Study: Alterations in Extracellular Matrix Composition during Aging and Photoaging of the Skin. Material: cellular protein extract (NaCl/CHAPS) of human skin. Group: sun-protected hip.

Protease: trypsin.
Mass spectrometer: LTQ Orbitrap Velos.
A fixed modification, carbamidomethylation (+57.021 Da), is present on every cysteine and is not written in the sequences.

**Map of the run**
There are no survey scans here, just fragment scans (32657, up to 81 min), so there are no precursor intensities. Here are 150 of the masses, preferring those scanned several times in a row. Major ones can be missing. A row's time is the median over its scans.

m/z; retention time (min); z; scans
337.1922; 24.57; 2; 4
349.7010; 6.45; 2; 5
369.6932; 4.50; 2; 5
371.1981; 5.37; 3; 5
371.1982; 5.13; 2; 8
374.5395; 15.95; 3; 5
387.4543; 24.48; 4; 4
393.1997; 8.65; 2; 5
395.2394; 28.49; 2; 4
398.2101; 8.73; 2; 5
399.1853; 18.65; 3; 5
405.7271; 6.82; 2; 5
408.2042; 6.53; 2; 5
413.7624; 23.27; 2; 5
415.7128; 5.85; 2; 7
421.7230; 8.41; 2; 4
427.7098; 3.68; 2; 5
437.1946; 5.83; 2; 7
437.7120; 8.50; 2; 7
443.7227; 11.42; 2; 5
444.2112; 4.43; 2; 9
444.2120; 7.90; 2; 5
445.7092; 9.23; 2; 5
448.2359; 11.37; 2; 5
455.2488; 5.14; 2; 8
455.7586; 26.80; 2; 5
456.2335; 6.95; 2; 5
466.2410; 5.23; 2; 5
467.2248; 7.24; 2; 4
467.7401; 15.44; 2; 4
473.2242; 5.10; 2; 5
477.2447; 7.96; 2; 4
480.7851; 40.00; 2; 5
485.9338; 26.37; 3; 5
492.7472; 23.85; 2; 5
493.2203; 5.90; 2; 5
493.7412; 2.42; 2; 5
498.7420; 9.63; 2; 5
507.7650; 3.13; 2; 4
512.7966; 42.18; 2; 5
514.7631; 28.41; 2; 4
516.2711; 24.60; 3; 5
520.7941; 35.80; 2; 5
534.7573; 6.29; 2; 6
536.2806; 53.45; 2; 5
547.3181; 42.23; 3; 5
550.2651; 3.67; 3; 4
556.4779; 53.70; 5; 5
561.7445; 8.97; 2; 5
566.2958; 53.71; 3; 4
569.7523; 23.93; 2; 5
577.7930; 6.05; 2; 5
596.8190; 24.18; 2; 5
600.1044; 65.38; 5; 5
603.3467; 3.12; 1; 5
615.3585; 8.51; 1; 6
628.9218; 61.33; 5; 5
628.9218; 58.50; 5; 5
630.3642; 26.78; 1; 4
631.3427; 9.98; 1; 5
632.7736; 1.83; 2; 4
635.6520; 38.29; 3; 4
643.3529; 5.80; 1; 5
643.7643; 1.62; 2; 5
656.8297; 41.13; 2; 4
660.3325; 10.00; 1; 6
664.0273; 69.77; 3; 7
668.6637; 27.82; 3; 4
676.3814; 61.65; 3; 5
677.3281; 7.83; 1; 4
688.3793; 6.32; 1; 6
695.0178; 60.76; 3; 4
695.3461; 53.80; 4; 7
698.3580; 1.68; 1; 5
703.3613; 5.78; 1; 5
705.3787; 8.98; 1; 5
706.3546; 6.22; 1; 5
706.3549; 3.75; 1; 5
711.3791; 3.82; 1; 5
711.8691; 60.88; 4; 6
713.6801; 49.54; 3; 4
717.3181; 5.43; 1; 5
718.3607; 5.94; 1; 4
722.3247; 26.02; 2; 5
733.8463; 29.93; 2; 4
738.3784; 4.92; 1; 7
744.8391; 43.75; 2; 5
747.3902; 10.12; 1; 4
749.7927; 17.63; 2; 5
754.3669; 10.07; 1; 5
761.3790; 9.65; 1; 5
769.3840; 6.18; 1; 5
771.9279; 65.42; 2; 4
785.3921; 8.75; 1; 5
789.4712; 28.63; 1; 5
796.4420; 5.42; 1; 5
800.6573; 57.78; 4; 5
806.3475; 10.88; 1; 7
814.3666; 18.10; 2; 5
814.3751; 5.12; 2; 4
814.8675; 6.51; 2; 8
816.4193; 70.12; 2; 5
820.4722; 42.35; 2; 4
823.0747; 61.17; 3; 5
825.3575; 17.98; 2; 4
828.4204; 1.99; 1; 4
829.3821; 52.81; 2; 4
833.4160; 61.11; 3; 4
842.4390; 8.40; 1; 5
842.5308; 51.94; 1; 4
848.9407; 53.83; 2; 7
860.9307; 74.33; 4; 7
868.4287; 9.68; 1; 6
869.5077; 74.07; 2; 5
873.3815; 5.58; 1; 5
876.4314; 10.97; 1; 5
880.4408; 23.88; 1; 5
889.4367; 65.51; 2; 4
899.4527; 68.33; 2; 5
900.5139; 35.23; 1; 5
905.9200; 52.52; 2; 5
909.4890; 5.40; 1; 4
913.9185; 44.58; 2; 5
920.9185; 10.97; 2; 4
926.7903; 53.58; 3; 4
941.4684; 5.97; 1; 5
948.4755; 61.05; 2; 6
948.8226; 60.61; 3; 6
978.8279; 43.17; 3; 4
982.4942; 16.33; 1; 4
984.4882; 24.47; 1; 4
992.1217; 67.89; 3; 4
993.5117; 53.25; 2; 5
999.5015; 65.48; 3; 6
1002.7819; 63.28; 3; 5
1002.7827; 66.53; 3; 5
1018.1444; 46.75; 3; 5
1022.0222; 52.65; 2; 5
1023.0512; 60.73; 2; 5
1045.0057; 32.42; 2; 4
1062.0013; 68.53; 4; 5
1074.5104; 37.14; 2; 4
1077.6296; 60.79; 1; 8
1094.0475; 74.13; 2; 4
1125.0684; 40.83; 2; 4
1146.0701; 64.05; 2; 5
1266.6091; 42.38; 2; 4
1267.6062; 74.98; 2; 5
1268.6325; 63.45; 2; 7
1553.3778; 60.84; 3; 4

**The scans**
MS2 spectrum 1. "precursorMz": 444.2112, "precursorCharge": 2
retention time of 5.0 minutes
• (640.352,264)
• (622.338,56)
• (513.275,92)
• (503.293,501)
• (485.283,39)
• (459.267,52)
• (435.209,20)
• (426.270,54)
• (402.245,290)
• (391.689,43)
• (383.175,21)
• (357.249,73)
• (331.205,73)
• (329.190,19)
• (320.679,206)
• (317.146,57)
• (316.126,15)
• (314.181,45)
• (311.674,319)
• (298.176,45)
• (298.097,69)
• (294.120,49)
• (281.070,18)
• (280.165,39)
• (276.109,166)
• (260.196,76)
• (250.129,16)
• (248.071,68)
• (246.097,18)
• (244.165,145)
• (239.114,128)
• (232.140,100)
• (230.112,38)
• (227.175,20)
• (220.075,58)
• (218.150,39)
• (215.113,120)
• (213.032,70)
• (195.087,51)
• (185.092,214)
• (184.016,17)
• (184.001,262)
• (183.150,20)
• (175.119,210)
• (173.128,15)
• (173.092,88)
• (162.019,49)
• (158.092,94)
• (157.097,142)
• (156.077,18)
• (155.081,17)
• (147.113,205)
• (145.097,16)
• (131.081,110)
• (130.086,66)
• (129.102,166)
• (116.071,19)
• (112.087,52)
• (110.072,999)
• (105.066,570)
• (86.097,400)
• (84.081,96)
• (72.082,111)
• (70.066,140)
Candidate sequences:
1) SCHTAVGR	good, 90%
2) SCHTGLGR	speculative, 10%
The evidence is split between these peptides.
Peak identities, assuming the first:
immonium H 110.072
y5 503.293
y6-H2O 2+ 311.674
y4 402.245
y6 640.352
y1 175.119
y6 2+ 320.679
int. VG-CO 129.102
int. VG 157.097
int. HT 239.114
y2-NH3 215.113
immonium V 72.082
y2 232.140
y1-NH3 158.092
int. TA 173.092
y3 331.205
int. CH 298.097
b2 248.071
a2 220.075
y6-H2O 622.338
immonium R-NH3 112.087
y3-NH3 314.181
y7-H2O 2+ 391.689
y5-H2O 485.283
precursor-H2O 2+ 435.209
int. TA-H2O 155.081
int. TA-CO 145.097

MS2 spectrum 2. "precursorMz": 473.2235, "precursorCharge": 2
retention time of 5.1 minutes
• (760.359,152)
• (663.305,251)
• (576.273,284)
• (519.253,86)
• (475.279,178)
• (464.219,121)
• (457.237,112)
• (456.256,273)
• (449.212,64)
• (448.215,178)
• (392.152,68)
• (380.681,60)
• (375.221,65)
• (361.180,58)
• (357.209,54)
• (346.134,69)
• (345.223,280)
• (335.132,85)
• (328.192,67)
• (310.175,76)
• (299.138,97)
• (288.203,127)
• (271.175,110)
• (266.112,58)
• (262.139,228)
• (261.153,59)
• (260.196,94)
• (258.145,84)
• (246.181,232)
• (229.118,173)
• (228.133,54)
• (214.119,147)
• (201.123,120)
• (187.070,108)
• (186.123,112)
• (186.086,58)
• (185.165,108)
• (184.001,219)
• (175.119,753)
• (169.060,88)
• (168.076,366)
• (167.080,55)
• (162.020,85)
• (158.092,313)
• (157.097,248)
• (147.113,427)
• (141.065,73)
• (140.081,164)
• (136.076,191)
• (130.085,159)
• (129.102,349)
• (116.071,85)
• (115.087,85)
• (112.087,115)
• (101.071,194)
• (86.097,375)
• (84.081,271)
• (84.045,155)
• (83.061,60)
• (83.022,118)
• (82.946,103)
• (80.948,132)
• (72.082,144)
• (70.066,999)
Candidate sequences:
1) QGPSGASGER	firm, 99%
Peak identities:
immonium P 70.066
y1 175.119
b2-H2O 168.076
a2 158.092
y6 576.273
y7 663.305
a1 101.071
y4 448.215
immonium E-H2O 84.045
y8 760.359
precursor-H2O 2+ 464.219
immonium R-NH3 112.087
b2-NH3 169.060
y5 519.253
y8 2+ 380.681
b3-NH3 266.112
b2 186.086
y3 361.180

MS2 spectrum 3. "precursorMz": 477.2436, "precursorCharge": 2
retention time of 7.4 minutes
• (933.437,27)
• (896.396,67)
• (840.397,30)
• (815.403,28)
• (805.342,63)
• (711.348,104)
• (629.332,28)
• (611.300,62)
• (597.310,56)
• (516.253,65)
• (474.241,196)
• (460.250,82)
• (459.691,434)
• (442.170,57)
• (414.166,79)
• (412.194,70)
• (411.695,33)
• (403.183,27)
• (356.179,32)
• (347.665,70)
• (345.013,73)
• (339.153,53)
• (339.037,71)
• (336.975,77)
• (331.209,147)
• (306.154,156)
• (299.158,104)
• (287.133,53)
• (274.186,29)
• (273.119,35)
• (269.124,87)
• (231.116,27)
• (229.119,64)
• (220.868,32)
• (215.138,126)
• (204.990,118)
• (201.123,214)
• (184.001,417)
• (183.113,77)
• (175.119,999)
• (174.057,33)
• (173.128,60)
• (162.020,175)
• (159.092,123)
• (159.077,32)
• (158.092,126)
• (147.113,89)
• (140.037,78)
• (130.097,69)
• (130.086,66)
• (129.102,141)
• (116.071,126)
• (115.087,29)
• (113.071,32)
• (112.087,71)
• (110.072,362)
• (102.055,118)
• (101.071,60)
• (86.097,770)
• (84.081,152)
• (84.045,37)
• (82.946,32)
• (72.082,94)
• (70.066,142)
Candidate sequences:
1) IENHEGVR	firm, 99%
Peak identities:
y1 175.119
immonium L/I 86.097
immonium H 110.072
y3 331.209
y1-NH3 158.092
a2 215.138
immonium E 102.055
y6 711.348
y5 2+ 299.158
immonium V 72.082
y4 460.250
immonium R-NH3 112.087
y6-NH3 2+ 347.665
y5 597.310
immonium E-H2O 84.045
y7-H2O 2+ 411.695
y6 2+ 356.179
y7 840.397
y2 274.186

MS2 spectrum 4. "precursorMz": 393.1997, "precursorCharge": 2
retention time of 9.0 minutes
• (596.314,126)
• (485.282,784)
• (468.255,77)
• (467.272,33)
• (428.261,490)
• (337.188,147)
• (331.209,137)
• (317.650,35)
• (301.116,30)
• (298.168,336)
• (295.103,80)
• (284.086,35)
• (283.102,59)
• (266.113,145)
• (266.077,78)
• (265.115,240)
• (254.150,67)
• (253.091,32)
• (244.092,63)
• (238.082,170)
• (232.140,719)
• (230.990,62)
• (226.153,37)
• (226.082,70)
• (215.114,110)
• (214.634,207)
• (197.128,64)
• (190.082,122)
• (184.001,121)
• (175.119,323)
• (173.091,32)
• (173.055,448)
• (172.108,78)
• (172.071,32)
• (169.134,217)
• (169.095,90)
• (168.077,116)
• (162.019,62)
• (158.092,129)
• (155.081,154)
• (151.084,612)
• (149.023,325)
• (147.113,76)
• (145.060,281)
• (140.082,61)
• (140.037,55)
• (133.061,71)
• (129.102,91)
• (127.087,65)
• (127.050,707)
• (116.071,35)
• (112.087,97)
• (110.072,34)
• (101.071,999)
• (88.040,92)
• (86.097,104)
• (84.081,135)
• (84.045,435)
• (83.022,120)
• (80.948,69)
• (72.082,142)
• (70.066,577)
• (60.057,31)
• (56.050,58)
Candidate sequences:
1) GDQGPVGR	firm, 99%
Peak identities:
immonium Q 101.071
y5 485.282
y2 232.140
immonium P 70.066
y4 428.261
b2 173.055
immonium Q-NH3 84.045
y1 175.119
a2 145.060
int. PV-CO 169.134
y4 2+ 214.634
int. GP 155.081
immonium V 72.082
y3 331.209
y1-NH3 158.092
y6-NH3 596.314
y2-NH3 215.114
immonium R-NH3 112.087
immonium D 88.040
y5-NH3 468.255
int. GPV 254.150
int. GP-CO 127.087
int. PV 197.128
int. DQ 244.092
b3-H2O 283.102
b3-NH3 284.086
b3 301.116

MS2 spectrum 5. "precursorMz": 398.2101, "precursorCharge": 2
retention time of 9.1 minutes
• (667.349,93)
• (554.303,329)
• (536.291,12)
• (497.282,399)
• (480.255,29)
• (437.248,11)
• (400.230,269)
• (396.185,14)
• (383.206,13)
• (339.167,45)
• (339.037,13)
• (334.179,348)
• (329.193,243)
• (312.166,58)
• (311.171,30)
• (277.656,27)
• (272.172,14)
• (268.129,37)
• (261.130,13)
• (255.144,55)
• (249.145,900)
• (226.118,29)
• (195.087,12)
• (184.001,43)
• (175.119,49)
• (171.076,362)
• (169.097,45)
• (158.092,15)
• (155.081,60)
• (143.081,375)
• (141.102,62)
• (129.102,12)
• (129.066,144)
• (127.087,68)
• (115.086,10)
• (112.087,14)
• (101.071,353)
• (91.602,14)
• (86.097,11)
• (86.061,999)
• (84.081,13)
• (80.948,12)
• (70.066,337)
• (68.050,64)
Candidate sequences:
1) GAP[Oxidation]GPAGPR	good, 90%
Peak identities:
y5 2+ 249.145
y5 497.282
int. P[Oxidation]G-CO 143.081
int. P[Oxidation]G 171.076
a2 101.071
y7 2+ 334.179
immonium P 70.066
y6 554.303
y4 400.230
y3 329.193
b2 129.066
y7 667.349
int. GP-CO 127.087
int. PA-CO 141.102
int. GP 155.081
y3-NH3 312.166
y2-NH3 255.144
y1 175.119
int. AP[Oxidation]GP 339.167
int. PA 169.097
int. P[Oxidation]GP 268.129
int. GPA 226.118
y5-NH3 480.255
y6 2+ 277.656
y1-NH3 158.092
b5 396.185
immonium R-NH3 112.087
y2 272.172
y4-NH3 383.206

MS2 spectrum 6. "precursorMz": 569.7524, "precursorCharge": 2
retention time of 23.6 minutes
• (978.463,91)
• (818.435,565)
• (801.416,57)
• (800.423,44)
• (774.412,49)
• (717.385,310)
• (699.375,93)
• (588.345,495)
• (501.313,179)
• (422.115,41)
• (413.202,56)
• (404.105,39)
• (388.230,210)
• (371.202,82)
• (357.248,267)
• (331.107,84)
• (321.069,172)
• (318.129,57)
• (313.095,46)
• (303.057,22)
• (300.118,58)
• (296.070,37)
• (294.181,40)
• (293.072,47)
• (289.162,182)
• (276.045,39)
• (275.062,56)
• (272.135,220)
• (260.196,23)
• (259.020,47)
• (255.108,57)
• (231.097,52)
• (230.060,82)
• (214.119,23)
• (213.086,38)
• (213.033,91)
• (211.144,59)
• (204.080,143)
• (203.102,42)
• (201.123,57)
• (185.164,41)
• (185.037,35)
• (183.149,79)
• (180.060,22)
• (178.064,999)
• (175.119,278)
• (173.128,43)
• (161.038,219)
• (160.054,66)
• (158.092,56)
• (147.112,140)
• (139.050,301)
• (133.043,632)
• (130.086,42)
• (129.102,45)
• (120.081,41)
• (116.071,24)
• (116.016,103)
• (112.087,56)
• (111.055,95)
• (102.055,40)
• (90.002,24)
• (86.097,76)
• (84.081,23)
Candidate sequences:
1) CCTESLVNR	firm, 99%
Peak identities:
a1 133.043
y7 818.435
y5 588.345
y6 717.385
y1 175.119
y2-NH3 272.135
y3 388.230
y2 289.162
y4 501.313
b2 321.069
y6-H2O 699.375
y8 978.463
y3-NH3 371.202
immonium L/I 86.097
int. TES-H2O 300.118
int. TES 318.129
y7-NH3 801.416
int. SL 201.123
immonium R-NH3 112.087
y1-NH3 158.092
int. TE 231.097
a2 293.072
y7-H2O 800.423
int. SL-CO 173.128
int. TE-CO 203.102
b3 422.115
immonium E 102.055
b3-H2O 404.105
int. TE-H2O 213.086
int. VN 214.119
b2-H2O 303.057

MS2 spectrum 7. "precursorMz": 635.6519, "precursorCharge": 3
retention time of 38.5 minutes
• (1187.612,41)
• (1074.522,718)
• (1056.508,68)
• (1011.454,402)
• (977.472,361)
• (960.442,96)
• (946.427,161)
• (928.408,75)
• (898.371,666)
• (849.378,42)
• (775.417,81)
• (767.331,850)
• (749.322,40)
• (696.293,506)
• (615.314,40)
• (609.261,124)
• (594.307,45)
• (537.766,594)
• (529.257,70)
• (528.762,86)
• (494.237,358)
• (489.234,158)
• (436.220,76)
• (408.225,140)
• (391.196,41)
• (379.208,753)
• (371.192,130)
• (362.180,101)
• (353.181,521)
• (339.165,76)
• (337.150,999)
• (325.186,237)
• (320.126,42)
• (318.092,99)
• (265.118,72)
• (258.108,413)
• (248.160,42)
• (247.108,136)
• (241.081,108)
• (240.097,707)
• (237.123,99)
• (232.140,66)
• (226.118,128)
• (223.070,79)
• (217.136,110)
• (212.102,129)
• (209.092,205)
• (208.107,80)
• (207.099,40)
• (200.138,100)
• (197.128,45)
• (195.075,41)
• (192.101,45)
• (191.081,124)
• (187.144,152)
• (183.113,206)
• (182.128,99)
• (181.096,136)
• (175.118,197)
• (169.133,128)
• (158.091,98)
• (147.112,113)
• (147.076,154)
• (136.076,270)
Candidate sequences:
1) EPQVYTLPPSREEMTK	good, 90%
Peak identities:
b3-H2O 337.150
y9 1074.522
y9 2+ 537.766
y8 977.472
immonium Y 136.076
int. PQV 325.186
b2-H2O 209.092
y8 2+ 489.234
y3-H2O 2+ 181.096
y1 147.112
y8-NH3 960.442
y9-H2O 2+ 528.762
b4-H2O 436.220
y9-NH3 2+ 529.257
y9-H2O 1056.508
y10 2+ 594.307
y2 248.160
int. QVY 391.196
y10 1187.612

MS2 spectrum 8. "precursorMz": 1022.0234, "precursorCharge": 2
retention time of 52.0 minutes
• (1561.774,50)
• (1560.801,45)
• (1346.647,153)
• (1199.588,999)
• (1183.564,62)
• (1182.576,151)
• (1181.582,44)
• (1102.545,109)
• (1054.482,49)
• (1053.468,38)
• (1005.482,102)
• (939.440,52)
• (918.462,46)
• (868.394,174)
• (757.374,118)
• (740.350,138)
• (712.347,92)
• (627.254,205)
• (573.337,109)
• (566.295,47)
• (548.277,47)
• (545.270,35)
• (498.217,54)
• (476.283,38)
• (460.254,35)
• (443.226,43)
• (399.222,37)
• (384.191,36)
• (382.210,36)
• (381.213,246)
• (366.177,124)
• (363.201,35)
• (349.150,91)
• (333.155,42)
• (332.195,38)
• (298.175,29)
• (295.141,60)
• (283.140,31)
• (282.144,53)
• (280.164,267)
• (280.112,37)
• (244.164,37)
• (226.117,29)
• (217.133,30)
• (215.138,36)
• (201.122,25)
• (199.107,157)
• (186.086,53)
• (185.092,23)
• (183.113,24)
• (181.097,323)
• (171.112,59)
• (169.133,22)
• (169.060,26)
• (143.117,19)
Candidate sequences:
1) ANPTVTLFPPSSEELQANK	firm, 99%
Peak identities:
y11 1199.588
int. PT-H2O 181.097
int. PT 199.107
y12 1346.647
y11-NH3 1182.576
b4-H2O 366.177
y10 1102.545
y5 573.337
y9 1005.482
int. PT-CO 171.112
b2 186.086
int. PPS 282.144
b6-H2O 566.295
y8 918.462
y14 1560.801
y11-H2O 1181.582
y4-NH3 443.226
y3 332.195
b4 384.191
int. TL 215.138
y4 460.254
b3 283.140
int. PTV 298.175
b2-NH3 169.060
int. TV 201.122
int. TV-H2O 183.113
int. PS 185.092

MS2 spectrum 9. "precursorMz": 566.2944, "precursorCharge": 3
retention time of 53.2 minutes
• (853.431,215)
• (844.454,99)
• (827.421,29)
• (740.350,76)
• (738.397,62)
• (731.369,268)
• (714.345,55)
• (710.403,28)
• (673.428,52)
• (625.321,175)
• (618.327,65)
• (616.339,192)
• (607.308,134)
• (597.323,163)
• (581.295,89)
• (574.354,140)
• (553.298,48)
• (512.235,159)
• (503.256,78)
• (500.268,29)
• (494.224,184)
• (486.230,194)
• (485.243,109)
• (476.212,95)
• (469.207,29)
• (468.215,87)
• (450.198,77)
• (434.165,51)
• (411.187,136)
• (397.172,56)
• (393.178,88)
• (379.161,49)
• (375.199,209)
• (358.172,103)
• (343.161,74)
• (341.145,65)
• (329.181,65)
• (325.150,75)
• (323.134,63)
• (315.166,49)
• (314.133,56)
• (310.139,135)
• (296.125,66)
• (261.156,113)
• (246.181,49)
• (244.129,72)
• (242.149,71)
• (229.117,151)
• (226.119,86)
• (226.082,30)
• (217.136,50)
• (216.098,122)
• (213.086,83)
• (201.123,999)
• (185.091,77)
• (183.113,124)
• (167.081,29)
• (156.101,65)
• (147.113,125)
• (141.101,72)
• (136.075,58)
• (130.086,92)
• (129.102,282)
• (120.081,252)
Candidate sequences:
1) DLPPDTTLLDLQNNK	firm, 99%
Peak identities:
a2 201.123
y1-H2O 129.102
y6 731.369
b8 853.431
y3 375.199
y4-NH3 486.230
y5 616.339
int. PPDTTL 625.321
int. PPDTT 512.235
b2 229.117
int. PPDT 411.187
int. PPD 310.139
y1 147.113
y2 261.156
y4-H2O 485.243
y3-NH3 358.172
y7 844.454
y1-NH3 130.086
int. PD 213.086
y4 503.256
int. PD-CO 185.091
b7 740.350
y2-NH3 244.129
int. LQ 242.149
int. PDT-H2O 296.125
int. PDT 314.133
y6-NH3 714.345
y7-NH3 827.421

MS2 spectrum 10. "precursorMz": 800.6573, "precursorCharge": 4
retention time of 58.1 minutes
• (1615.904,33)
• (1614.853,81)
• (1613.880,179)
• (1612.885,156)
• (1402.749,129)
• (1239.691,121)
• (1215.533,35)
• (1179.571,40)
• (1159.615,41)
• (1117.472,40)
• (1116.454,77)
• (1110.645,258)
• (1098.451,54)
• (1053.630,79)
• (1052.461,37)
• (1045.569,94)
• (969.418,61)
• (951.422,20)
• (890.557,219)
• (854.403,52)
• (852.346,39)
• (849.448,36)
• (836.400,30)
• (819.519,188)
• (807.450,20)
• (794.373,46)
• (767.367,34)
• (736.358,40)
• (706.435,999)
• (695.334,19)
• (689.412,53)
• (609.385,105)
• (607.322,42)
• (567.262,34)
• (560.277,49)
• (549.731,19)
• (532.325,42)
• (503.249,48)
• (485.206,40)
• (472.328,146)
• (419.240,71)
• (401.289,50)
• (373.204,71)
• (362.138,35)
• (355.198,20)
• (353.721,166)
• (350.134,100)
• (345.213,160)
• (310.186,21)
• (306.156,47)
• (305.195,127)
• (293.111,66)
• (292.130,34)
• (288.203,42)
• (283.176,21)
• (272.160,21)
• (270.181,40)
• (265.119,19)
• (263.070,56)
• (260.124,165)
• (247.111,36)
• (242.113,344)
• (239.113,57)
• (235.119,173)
Candidate sequences:
1) TTGIVM[Oxidation]DSGDGVTHTVPIYEGYALPHAILR	good, 90%
Peak identities:
y6 706.435
b3-H2O 242.113
y10 1110.645
y8 890.557
y7 819.519
y14 13C 1613.880
int. PH 235.119
y6 2+ 353.721
b3 260.124
y6-NH3 2+ 345.213
y14 1612.885
y4 472.328
y12 1402.749
y5 2+ 305.195
y11 1239.691
y5 609.385
int. YEG 350.134
y9 1053.630
b4 373.204
int. ALPH 419.240
int. YE 293.111
int. TH 239.113
int. M[Oxidation]D 263.070
y6-NH3 689.412
y3 401.289
int. PIYE 503.249
int. PHA 306.156
b16 2+ 794.373
int. PHAIL 532.325
y2 288.203
int. GIV 270.181
int. VM[Oxidation] 247.111
int. VM[Oxidation]D 362.138
int. GYA 292.130
int. TGI 272.160
b4-H2O 355.198
int. YE-CO 265.119

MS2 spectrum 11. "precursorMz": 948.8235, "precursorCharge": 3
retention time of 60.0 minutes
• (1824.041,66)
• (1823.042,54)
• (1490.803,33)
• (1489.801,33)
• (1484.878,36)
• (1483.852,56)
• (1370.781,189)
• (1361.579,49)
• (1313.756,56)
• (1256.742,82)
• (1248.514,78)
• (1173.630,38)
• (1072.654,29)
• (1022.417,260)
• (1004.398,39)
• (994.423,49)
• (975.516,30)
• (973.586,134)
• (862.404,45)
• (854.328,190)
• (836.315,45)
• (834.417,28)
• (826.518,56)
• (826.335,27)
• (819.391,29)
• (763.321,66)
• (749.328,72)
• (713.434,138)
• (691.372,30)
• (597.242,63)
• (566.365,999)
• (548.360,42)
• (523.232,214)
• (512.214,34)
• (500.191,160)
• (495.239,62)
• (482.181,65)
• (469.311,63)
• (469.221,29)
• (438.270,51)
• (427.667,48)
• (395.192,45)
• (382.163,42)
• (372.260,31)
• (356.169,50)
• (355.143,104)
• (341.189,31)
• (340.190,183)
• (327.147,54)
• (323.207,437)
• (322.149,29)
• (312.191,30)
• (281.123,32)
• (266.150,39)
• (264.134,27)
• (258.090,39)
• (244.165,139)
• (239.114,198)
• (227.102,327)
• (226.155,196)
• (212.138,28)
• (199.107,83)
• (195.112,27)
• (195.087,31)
Candidate sequences:
1) THTCPPCPAPELLGGPSVFLFPPKPK	firm, 99%
Peak identities:
y5 566.365
int. PPK 323.207
int. PE 227.102
b9 1022.417
int. PPCPA 523.232
b2 239.114
y2-H2O 226.155
b7 854.328
y13 1370.781
b4 500.191
y2 244.165
y6 713.434
y8 973.586
int. CPP 355.143
int. PE-CO 199.107
y11 1256.742
b11 1248.514
y17 13C 1824.041
b4-H2O 482.181
y4 469.311
b5 597.242
y7 826.518
y14 1483.852
y12 1313.756
y17 1823.042
a9 994.423
b7 2+ 427.667
b7-H2O 836.315
int. PAPE 395.192
b9-H2O 1004.398
int. CP 258.090
int. PAP 266.150
y3 372.260
b3-H2O 322.149
y9 1072.654
a7 826.335
int. PP 195.112

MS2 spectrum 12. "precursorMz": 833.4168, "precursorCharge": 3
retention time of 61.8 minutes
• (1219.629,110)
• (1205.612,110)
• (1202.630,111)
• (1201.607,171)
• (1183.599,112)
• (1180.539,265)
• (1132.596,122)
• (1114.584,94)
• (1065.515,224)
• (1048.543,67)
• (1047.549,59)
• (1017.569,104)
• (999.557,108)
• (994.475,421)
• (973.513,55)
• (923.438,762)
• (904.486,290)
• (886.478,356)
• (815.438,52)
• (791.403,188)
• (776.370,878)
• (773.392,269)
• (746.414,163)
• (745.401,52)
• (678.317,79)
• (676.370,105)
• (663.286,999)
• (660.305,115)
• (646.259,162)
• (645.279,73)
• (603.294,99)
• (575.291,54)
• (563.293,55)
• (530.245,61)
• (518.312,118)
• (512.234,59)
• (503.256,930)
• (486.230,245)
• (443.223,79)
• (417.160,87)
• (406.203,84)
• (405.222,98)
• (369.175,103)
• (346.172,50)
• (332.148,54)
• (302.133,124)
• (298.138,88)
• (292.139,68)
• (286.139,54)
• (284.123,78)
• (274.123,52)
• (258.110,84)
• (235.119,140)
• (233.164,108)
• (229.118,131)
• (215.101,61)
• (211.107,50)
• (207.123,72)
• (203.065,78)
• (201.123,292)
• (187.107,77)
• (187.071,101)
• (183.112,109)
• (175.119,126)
Candidate sequences:
1) EVGTPHGIILDSVDAAFICPGSSR	firm, 99%
Peak identities:
y6 663.286
y5 503.256
y7 776.370
y8 923.438
y9 994.475
b9-H2O 886.478
a2 201.123
b9 904.486
b8-H2O 773.392
y11 1180.539
y5-NH3 486.230
y10 1065.515
b8 791.403
b12-H2O 1201.607
y6-NH3 646.259
int. PH 235.119
b2 229.118
y1 175.119
int. DSV 302.133
b11 1132.596
b7-H2O 660.305
b12 1219.629
b10-H2O 999.557
b10 1017.569
b4-H2O 369.175
int. DA 187.071
int. PHGI 405.222
b11-H2O 1114.584
int. DSVD 417.160
y4 406.203
int. DAA 258.110
b7 678.317
int. DSV-H2O 284.123
int. DS 203.065
int. SV 187.107
y6-H2O 645.279
int. PH-CO 207.123
int. PHG 292.139
int. VD 215.101
b3 286.139
y6 2+ 332.148
int. IC 274.123
b2-H2O 211.107

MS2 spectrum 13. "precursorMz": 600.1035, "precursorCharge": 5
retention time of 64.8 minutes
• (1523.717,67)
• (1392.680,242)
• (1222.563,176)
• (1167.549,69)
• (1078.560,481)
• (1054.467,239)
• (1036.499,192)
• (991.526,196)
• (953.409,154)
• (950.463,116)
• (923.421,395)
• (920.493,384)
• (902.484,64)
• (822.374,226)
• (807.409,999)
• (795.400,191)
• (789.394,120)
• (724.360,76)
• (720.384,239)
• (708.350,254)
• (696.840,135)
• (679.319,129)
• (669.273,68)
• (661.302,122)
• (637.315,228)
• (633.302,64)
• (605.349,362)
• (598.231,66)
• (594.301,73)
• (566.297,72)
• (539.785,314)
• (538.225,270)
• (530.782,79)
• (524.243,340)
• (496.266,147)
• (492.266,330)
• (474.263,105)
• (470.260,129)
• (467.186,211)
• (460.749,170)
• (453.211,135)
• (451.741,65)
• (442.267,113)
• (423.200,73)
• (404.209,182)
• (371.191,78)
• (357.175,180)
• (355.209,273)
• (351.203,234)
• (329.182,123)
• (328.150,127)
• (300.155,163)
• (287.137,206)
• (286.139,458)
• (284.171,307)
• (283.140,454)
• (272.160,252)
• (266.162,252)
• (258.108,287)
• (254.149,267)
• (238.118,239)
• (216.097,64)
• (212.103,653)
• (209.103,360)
Candidate sequences:
1) VADALTNAVAHVDDMPNALSALSDLHAHK	firm, 99%
Peak identities:
y7 807.409
int. PN 212.103
y10 1078.560
b3 286.139
int. PNA 283.140
y8 920.493
y5 605.349
int. AH 209.103
y4 492.266
y10 2+ 539.785
y2 284.171
int. ADA 258.108
y3 355.209
int. ALS-H2O 254.149
y2-H2O 266.162
int. ALS 272.160
b14 1392.680
y6 720.384
int. HVDD 467.186
y9 991.526
y7 2+ 404.209
b4 357.175
y8 2+ 460.749
int. DAL 300.155
y9 2+ 496.266
b14 2+ 696.840
int. SDLH 453.211
b5 470.260
a4 329.182
y7-H2O 789.394
a5 442.267
y10-H2O 2+ 530.782
int. ADAL 371.191
int. AHVD 423.200
b15 1523.717
y8-H2O 2+ 451.741
y8-H2O 902.484
int. TN 216.097

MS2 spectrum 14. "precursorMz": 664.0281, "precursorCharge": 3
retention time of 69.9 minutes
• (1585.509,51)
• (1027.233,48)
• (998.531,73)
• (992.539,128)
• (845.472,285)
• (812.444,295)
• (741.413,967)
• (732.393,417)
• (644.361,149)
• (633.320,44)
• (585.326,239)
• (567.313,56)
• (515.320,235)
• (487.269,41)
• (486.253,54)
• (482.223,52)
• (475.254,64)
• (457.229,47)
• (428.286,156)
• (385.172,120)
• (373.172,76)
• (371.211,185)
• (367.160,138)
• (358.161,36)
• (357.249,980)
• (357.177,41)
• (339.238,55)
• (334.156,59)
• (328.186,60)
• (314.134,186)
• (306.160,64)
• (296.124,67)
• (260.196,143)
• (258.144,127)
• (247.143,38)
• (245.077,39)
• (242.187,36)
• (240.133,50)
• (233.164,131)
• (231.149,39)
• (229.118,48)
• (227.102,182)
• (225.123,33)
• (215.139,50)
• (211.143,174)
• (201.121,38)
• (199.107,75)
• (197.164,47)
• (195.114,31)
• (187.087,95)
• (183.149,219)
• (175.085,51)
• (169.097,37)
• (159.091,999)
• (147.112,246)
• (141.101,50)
Candidate sequences:
1) KEDLVFIFWAPESAPLK	firm, 99%
Peak identities:
immonium W 159.091
y3 357.249
y7 741.413
b6 732.393
y8 812.444
b7 845.472
y1 147.112
b5 585.326
y5 515.320
int. PL-CO 183.149
int. PES 314.134
y7 2+ 371.211
int. PE 227.102
int. PL 211.143
y4 428.286
y6 644.361
y2 260.196
b8 992.539
b2 258.144
int. APES 385.172
b3 2+ 187.087
b3 373.172
int. PE-CO 199.107
y9 998.531
int. PES-H2O 296.124
int. FW-CO 306.160
int. DLVF 475.254
int. DLV 328.186
int. FW 334.156
b5-H2O 567.313
y3-H2O 339.238
b4 486.253
int. PESAP 482.223
b2-H2O 240.133
int. AP-CO 141.101
int. DL 229.118
int. EDLV 457.229
int. ED 245.077
int. VF 247.143
int. DL-CO 201.121
int. AP 169.097
int. EDL 358.161
y2-H2O 242.187

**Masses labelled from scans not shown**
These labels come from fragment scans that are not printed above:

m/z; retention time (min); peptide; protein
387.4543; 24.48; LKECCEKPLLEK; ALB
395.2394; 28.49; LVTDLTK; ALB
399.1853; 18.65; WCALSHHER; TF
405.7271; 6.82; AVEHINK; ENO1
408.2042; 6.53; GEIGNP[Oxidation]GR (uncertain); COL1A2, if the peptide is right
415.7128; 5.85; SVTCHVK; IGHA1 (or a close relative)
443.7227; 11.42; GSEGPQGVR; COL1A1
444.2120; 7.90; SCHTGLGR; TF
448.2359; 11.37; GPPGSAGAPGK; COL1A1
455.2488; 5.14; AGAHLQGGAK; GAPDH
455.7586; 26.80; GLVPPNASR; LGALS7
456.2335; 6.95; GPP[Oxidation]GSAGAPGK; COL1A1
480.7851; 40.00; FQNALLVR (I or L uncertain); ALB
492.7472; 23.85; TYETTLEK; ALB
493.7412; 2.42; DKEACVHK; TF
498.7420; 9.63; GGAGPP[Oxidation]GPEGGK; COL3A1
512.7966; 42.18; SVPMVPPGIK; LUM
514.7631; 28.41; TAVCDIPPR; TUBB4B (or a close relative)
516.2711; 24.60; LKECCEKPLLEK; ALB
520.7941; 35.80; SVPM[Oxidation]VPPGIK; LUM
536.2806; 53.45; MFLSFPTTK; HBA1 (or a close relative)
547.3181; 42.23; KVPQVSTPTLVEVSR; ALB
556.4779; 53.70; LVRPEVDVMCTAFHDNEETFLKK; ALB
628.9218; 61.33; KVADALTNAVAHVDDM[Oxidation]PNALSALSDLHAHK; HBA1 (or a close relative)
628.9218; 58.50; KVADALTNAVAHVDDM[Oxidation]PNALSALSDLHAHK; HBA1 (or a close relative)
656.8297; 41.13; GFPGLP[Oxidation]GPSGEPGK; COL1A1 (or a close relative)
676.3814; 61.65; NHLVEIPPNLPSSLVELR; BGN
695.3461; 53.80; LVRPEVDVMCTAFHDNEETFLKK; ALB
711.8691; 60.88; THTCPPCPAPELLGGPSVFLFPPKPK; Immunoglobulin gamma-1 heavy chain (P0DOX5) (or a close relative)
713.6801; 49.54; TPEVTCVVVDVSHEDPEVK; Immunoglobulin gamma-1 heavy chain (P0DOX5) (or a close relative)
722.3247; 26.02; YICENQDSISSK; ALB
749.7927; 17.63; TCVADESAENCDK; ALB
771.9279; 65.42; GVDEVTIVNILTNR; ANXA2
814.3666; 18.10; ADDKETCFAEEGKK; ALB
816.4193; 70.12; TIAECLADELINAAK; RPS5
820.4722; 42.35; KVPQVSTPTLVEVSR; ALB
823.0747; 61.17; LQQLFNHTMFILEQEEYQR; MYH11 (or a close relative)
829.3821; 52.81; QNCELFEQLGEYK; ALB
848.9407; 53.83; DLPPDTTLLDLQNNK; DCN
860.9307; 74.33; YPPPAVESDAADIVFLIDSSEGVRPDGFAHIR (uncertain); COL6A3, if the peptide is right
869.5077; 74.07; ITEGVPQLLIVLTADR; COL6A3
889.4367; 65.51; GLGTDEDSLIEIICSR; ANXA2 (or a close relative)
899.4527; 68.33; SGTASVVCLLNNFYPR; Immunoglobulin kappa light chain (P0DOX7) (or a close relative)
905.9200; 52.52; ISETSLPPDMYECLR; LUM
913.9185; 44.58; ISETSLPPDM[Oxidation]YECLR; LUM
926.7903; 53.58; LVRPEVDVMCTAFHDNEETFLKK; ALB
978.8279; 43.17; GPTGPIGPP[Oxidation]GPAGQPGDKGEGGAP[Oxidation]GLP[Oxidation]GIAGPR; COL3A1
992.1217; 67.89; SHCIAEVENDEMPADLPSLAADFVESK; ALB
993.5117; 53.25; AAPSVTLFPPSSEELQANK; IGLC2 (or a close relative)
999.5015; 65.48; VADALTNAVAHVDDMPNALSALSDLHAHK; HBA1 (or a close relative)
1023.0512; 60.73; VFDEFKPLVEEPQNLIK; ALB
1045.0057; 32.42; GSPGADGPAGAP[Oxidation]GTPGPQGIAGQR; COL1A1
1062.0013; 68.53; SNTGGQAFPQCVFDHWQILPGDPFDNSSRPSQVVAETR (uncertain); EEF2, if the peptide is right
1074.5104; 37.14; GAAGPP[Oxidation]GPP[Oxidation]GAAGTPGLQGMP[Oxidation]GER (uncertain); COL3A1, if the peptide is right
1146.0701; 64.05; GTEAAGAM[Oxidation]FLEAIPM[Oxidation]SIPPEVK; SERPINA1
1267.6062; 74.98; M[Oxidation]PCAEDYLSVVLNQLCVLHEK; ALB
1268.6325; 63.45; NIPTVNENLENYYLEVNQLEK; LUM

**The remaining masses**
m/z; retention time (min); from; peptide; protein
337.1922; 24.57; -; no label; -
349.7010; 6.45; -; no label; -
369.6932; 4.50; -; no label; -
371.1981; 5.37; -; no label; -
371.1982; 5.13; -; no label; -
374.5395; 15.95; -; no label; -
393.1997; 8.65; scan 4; GDQGPVGR; COL1A2
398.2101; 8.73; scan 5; GAP[Oxidation]GPAGPR; COL3A1
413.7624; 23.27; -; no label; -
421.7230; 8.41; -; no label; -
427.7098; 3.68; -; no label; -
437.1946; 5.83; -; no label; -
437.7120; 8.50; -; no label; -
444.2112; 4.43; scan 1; SCHTAVGR; TF
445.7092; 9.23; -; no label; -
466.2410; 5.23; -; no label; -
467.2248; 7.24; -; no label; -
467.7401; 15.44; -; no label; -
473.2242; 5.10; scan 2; QGPSGASGER; COL1A1
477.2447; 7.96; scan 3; IENHEGVR; PKM
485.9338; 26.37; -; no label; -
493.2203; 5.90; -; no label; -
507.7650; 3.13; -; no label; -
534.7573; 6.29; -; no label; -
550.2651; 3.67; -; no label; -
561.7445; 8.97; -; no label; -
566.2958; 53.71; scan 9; DLPPDTTLLDLQNNK; DCN
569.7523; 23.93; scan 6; CCTESLVNR; ALB
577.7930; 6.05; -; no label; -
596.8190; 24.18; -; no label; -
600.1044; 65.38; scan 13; VADALTNAVAHVDDMPNALSALSDLHAHK; HBA1 (or a close relative)
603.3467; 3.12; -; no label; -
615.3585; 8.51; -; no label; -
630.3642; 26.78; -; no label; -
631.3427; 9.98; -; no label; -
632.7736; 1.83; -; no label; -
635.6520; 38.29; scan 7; EPQVYTLPPSREEMTK; IGHG3 (or a close relative)
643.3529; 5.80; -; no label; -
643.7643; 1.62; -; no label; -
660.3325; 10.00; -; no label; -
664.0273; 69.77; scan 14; KEDLVFIFWAPESAPLK; CFL1 (or a close relative)
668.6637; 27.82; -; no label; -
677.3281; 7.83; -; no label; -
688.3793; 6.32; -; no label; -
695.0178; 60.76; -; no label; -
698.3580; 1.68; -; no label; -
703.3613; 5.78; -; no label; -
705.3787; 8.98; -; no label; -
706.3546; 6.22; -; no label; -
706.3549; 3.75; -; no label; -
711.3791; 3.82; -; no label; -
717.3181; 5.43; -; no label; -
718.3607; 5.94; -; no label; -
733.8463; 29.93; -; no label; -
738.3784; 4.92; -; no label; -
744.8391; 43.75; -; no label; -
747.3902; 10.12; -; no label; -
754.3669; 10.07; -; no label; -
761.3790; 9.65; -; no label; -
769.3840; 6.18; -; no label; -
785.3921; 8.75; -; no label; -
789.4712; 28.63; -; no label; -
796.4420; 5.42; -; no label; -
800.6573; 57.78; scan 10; TTGIVM[Oxidation]DSGDGVTHTVPIYEGYALPHAILR; ACTB (or a close relative)
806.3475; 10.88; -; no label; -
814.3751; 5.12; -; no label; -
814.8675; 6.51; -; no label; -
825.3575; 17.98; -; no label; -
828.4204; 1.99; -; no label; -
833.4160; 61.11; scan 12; EVGTPHGIILDSVDAAFICPGSSR; HPX
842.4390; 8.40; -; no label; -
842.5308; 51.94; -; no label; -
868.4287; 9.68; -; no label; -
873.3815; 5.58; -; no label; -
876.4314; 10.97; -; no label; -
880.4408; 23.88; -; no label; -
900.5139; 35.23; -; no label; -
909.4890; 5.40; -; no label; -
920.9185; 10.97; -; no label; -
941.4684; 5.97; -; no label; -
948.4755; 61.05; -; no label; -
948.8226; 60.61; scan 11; THTCPPCPAPELLGGPSVFLFPPKPK; Immunoglobulin gamma-1 heavy chain (P0DOX5) (or a close relative)
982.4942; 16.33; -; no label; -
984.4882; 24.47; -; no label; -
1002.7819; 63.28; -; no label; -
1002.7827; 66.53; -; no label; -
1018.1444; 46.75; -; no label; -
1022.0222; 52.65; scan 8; ANPTVTLFPPSSEELQANK; Immunoglobulin lambda-1 light chain (P0DOX8) (or a close relative)
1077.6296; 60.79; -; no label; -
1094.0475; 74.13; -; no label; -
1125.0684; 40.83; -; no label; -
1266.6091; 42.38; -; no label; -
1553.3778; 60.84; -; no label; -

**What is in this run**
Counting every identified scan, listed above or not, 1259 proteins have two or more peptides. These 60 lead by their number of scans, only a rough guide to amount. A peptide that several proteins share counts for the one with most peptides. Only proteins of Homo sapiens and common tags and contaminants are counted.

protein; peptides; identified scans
Albumin (ALB, P02768); 125; 759
Collagen alpha-3(VI) chain (COL6A3, P12111); 132; 270
Collagen alpha-1(I) chain (COL1A1, P02452); 62; 235
Neuroblast differentiation-associated protein AHNAK (AHNAK, Q09666); 167; 214
Actin, cytoplasmic 1 (ACTB, P60709); 39; 196
Hemoglobin subunit alpha (HBA1, P69905); 18; 192
Filamin-A (FLNA, P21333); 110; 160
Collagen alpha-1(III) chain (COL3A1, P02461); 48; 149
Complement C3 (C3, P01024); 91; 147
Serotransferrin (TF, P02787); 52; 146
Collagen alpha-2(I) chain (COL1A2, P08123); 64; 140
Myosin-11 (MYH11, P35749); 103; 138
Fibrillin-1 (FBN1, P35555); 88; 131
Vimentin (VIM, P08670); 50; 128
Spectrin alpha chain, non-erythrocytic 1 (SPTAN1, Q13813); 100; 124
Hemoglobin subunit beta (HBB, P68871); 15; 113
Filaggrin (FLG, P20930); 60; 108
Myosin-9 (MYH9, P35579); 83; 107
Lumican (LUM, P51884); 18; 105
Tenascin-X (TNXB, P22105); 84; 102
Decorin (DCN, P07585); 30; 101
Collagen alpha-1(VI) chain (COL6A1, P12109); 41; 97
Spectrin beta chain, non-erythrocytic 1 (SPTBN1, Q01082); 85; 96
Annexin A2 (ANXA2, P07355); 30; 83
Plectin (PLEC, Q15149); 76; 80
Collagen alpha-2(VI) chain (COL6A2, P12110); 37; 77
Immunoglobulin gamma-1 heavy chain (P0DOX5); 24; 74
Apolipoprotein B-100 (APOB, P04114); 63; 71
Alpha-2-macroglobulin (A2M, P01023); 51; 69
Pyruvate kinase PKM (PKM, P14618); 41; 69
Prolargin (PRELP, P51888); 23; 66
Gelsolin (GSN, P06396); 38; 65
Ras GTPase-activating-like protein IQGAP1 (IQGAP1, P46940); 53; 64
Complement factor H (CFH, P08603); 46; 64
Talin-1 (TLN1, Q9Y490); 55; 63
Tubulin beta-4B chain (TUBB4B, P68371); 27; 62
Fibrinogen beta chain (FGB, P02675); 36; 61
Keratin, type I cytoskeletal 10 (KRT10, P13645); 33; 60
Alpha-actinin-1 (ACTN1, P12814); 45; 57
Actin, gamma-enteric smooth muscle (ACTG2, P63267); 16; 57
Prelamin-A/C (LMNA, P02545); 44; 56
Apolipoprotein A-I (APOA1, P02647); 30; 56
Histone H2B type 1-D (H2BC5, P58876) (or a close relative); 9; 56
Glyceraldehyde-3-phosphate dehydrogenase (GAPDH, P04406); 20; 55
Annexin A6 (ANXA6, P08133); 37; 53
Ceruloplasmin (CP, P00450); 34; 53
Alpha-enolase (ENO1, P06733); 27; 53
Alpha-1-antitrypsin (SERPINA1, P01009); 28; 52
Tubulin alpha-1A chain (TUBA1A, Q71U36) (or a close relative); 26; 52
Vinculin (VCL, P18206); 42; 51
Clathrin heavy chain 1 (CLTC, Q00610); 41; 51
Haptoglobin (HP, P00738); 27; 50
Elongation factor 2 (EEF2, P13639); 34; 49
14-3-3 protein sigma (SFN, P31947); 22; 49
Fibronectin (FN1, P02751); 38; 48
Keratin, type II cytoskeletal 1 (KRT1, P04264); 32; 48
Elongation factor 1-alpha 1 (EEF1A1, P68104) (or a close relative); 22; 48
Cytoplasmic dynein 1 heavy chain 1 (DYNC1H1, Q14204); 46; 47
Immunoglobulin kappa light chain (P0DOX7); 9; 47
Alpha-actinin-4 (ACTN4, O43707); 32; 46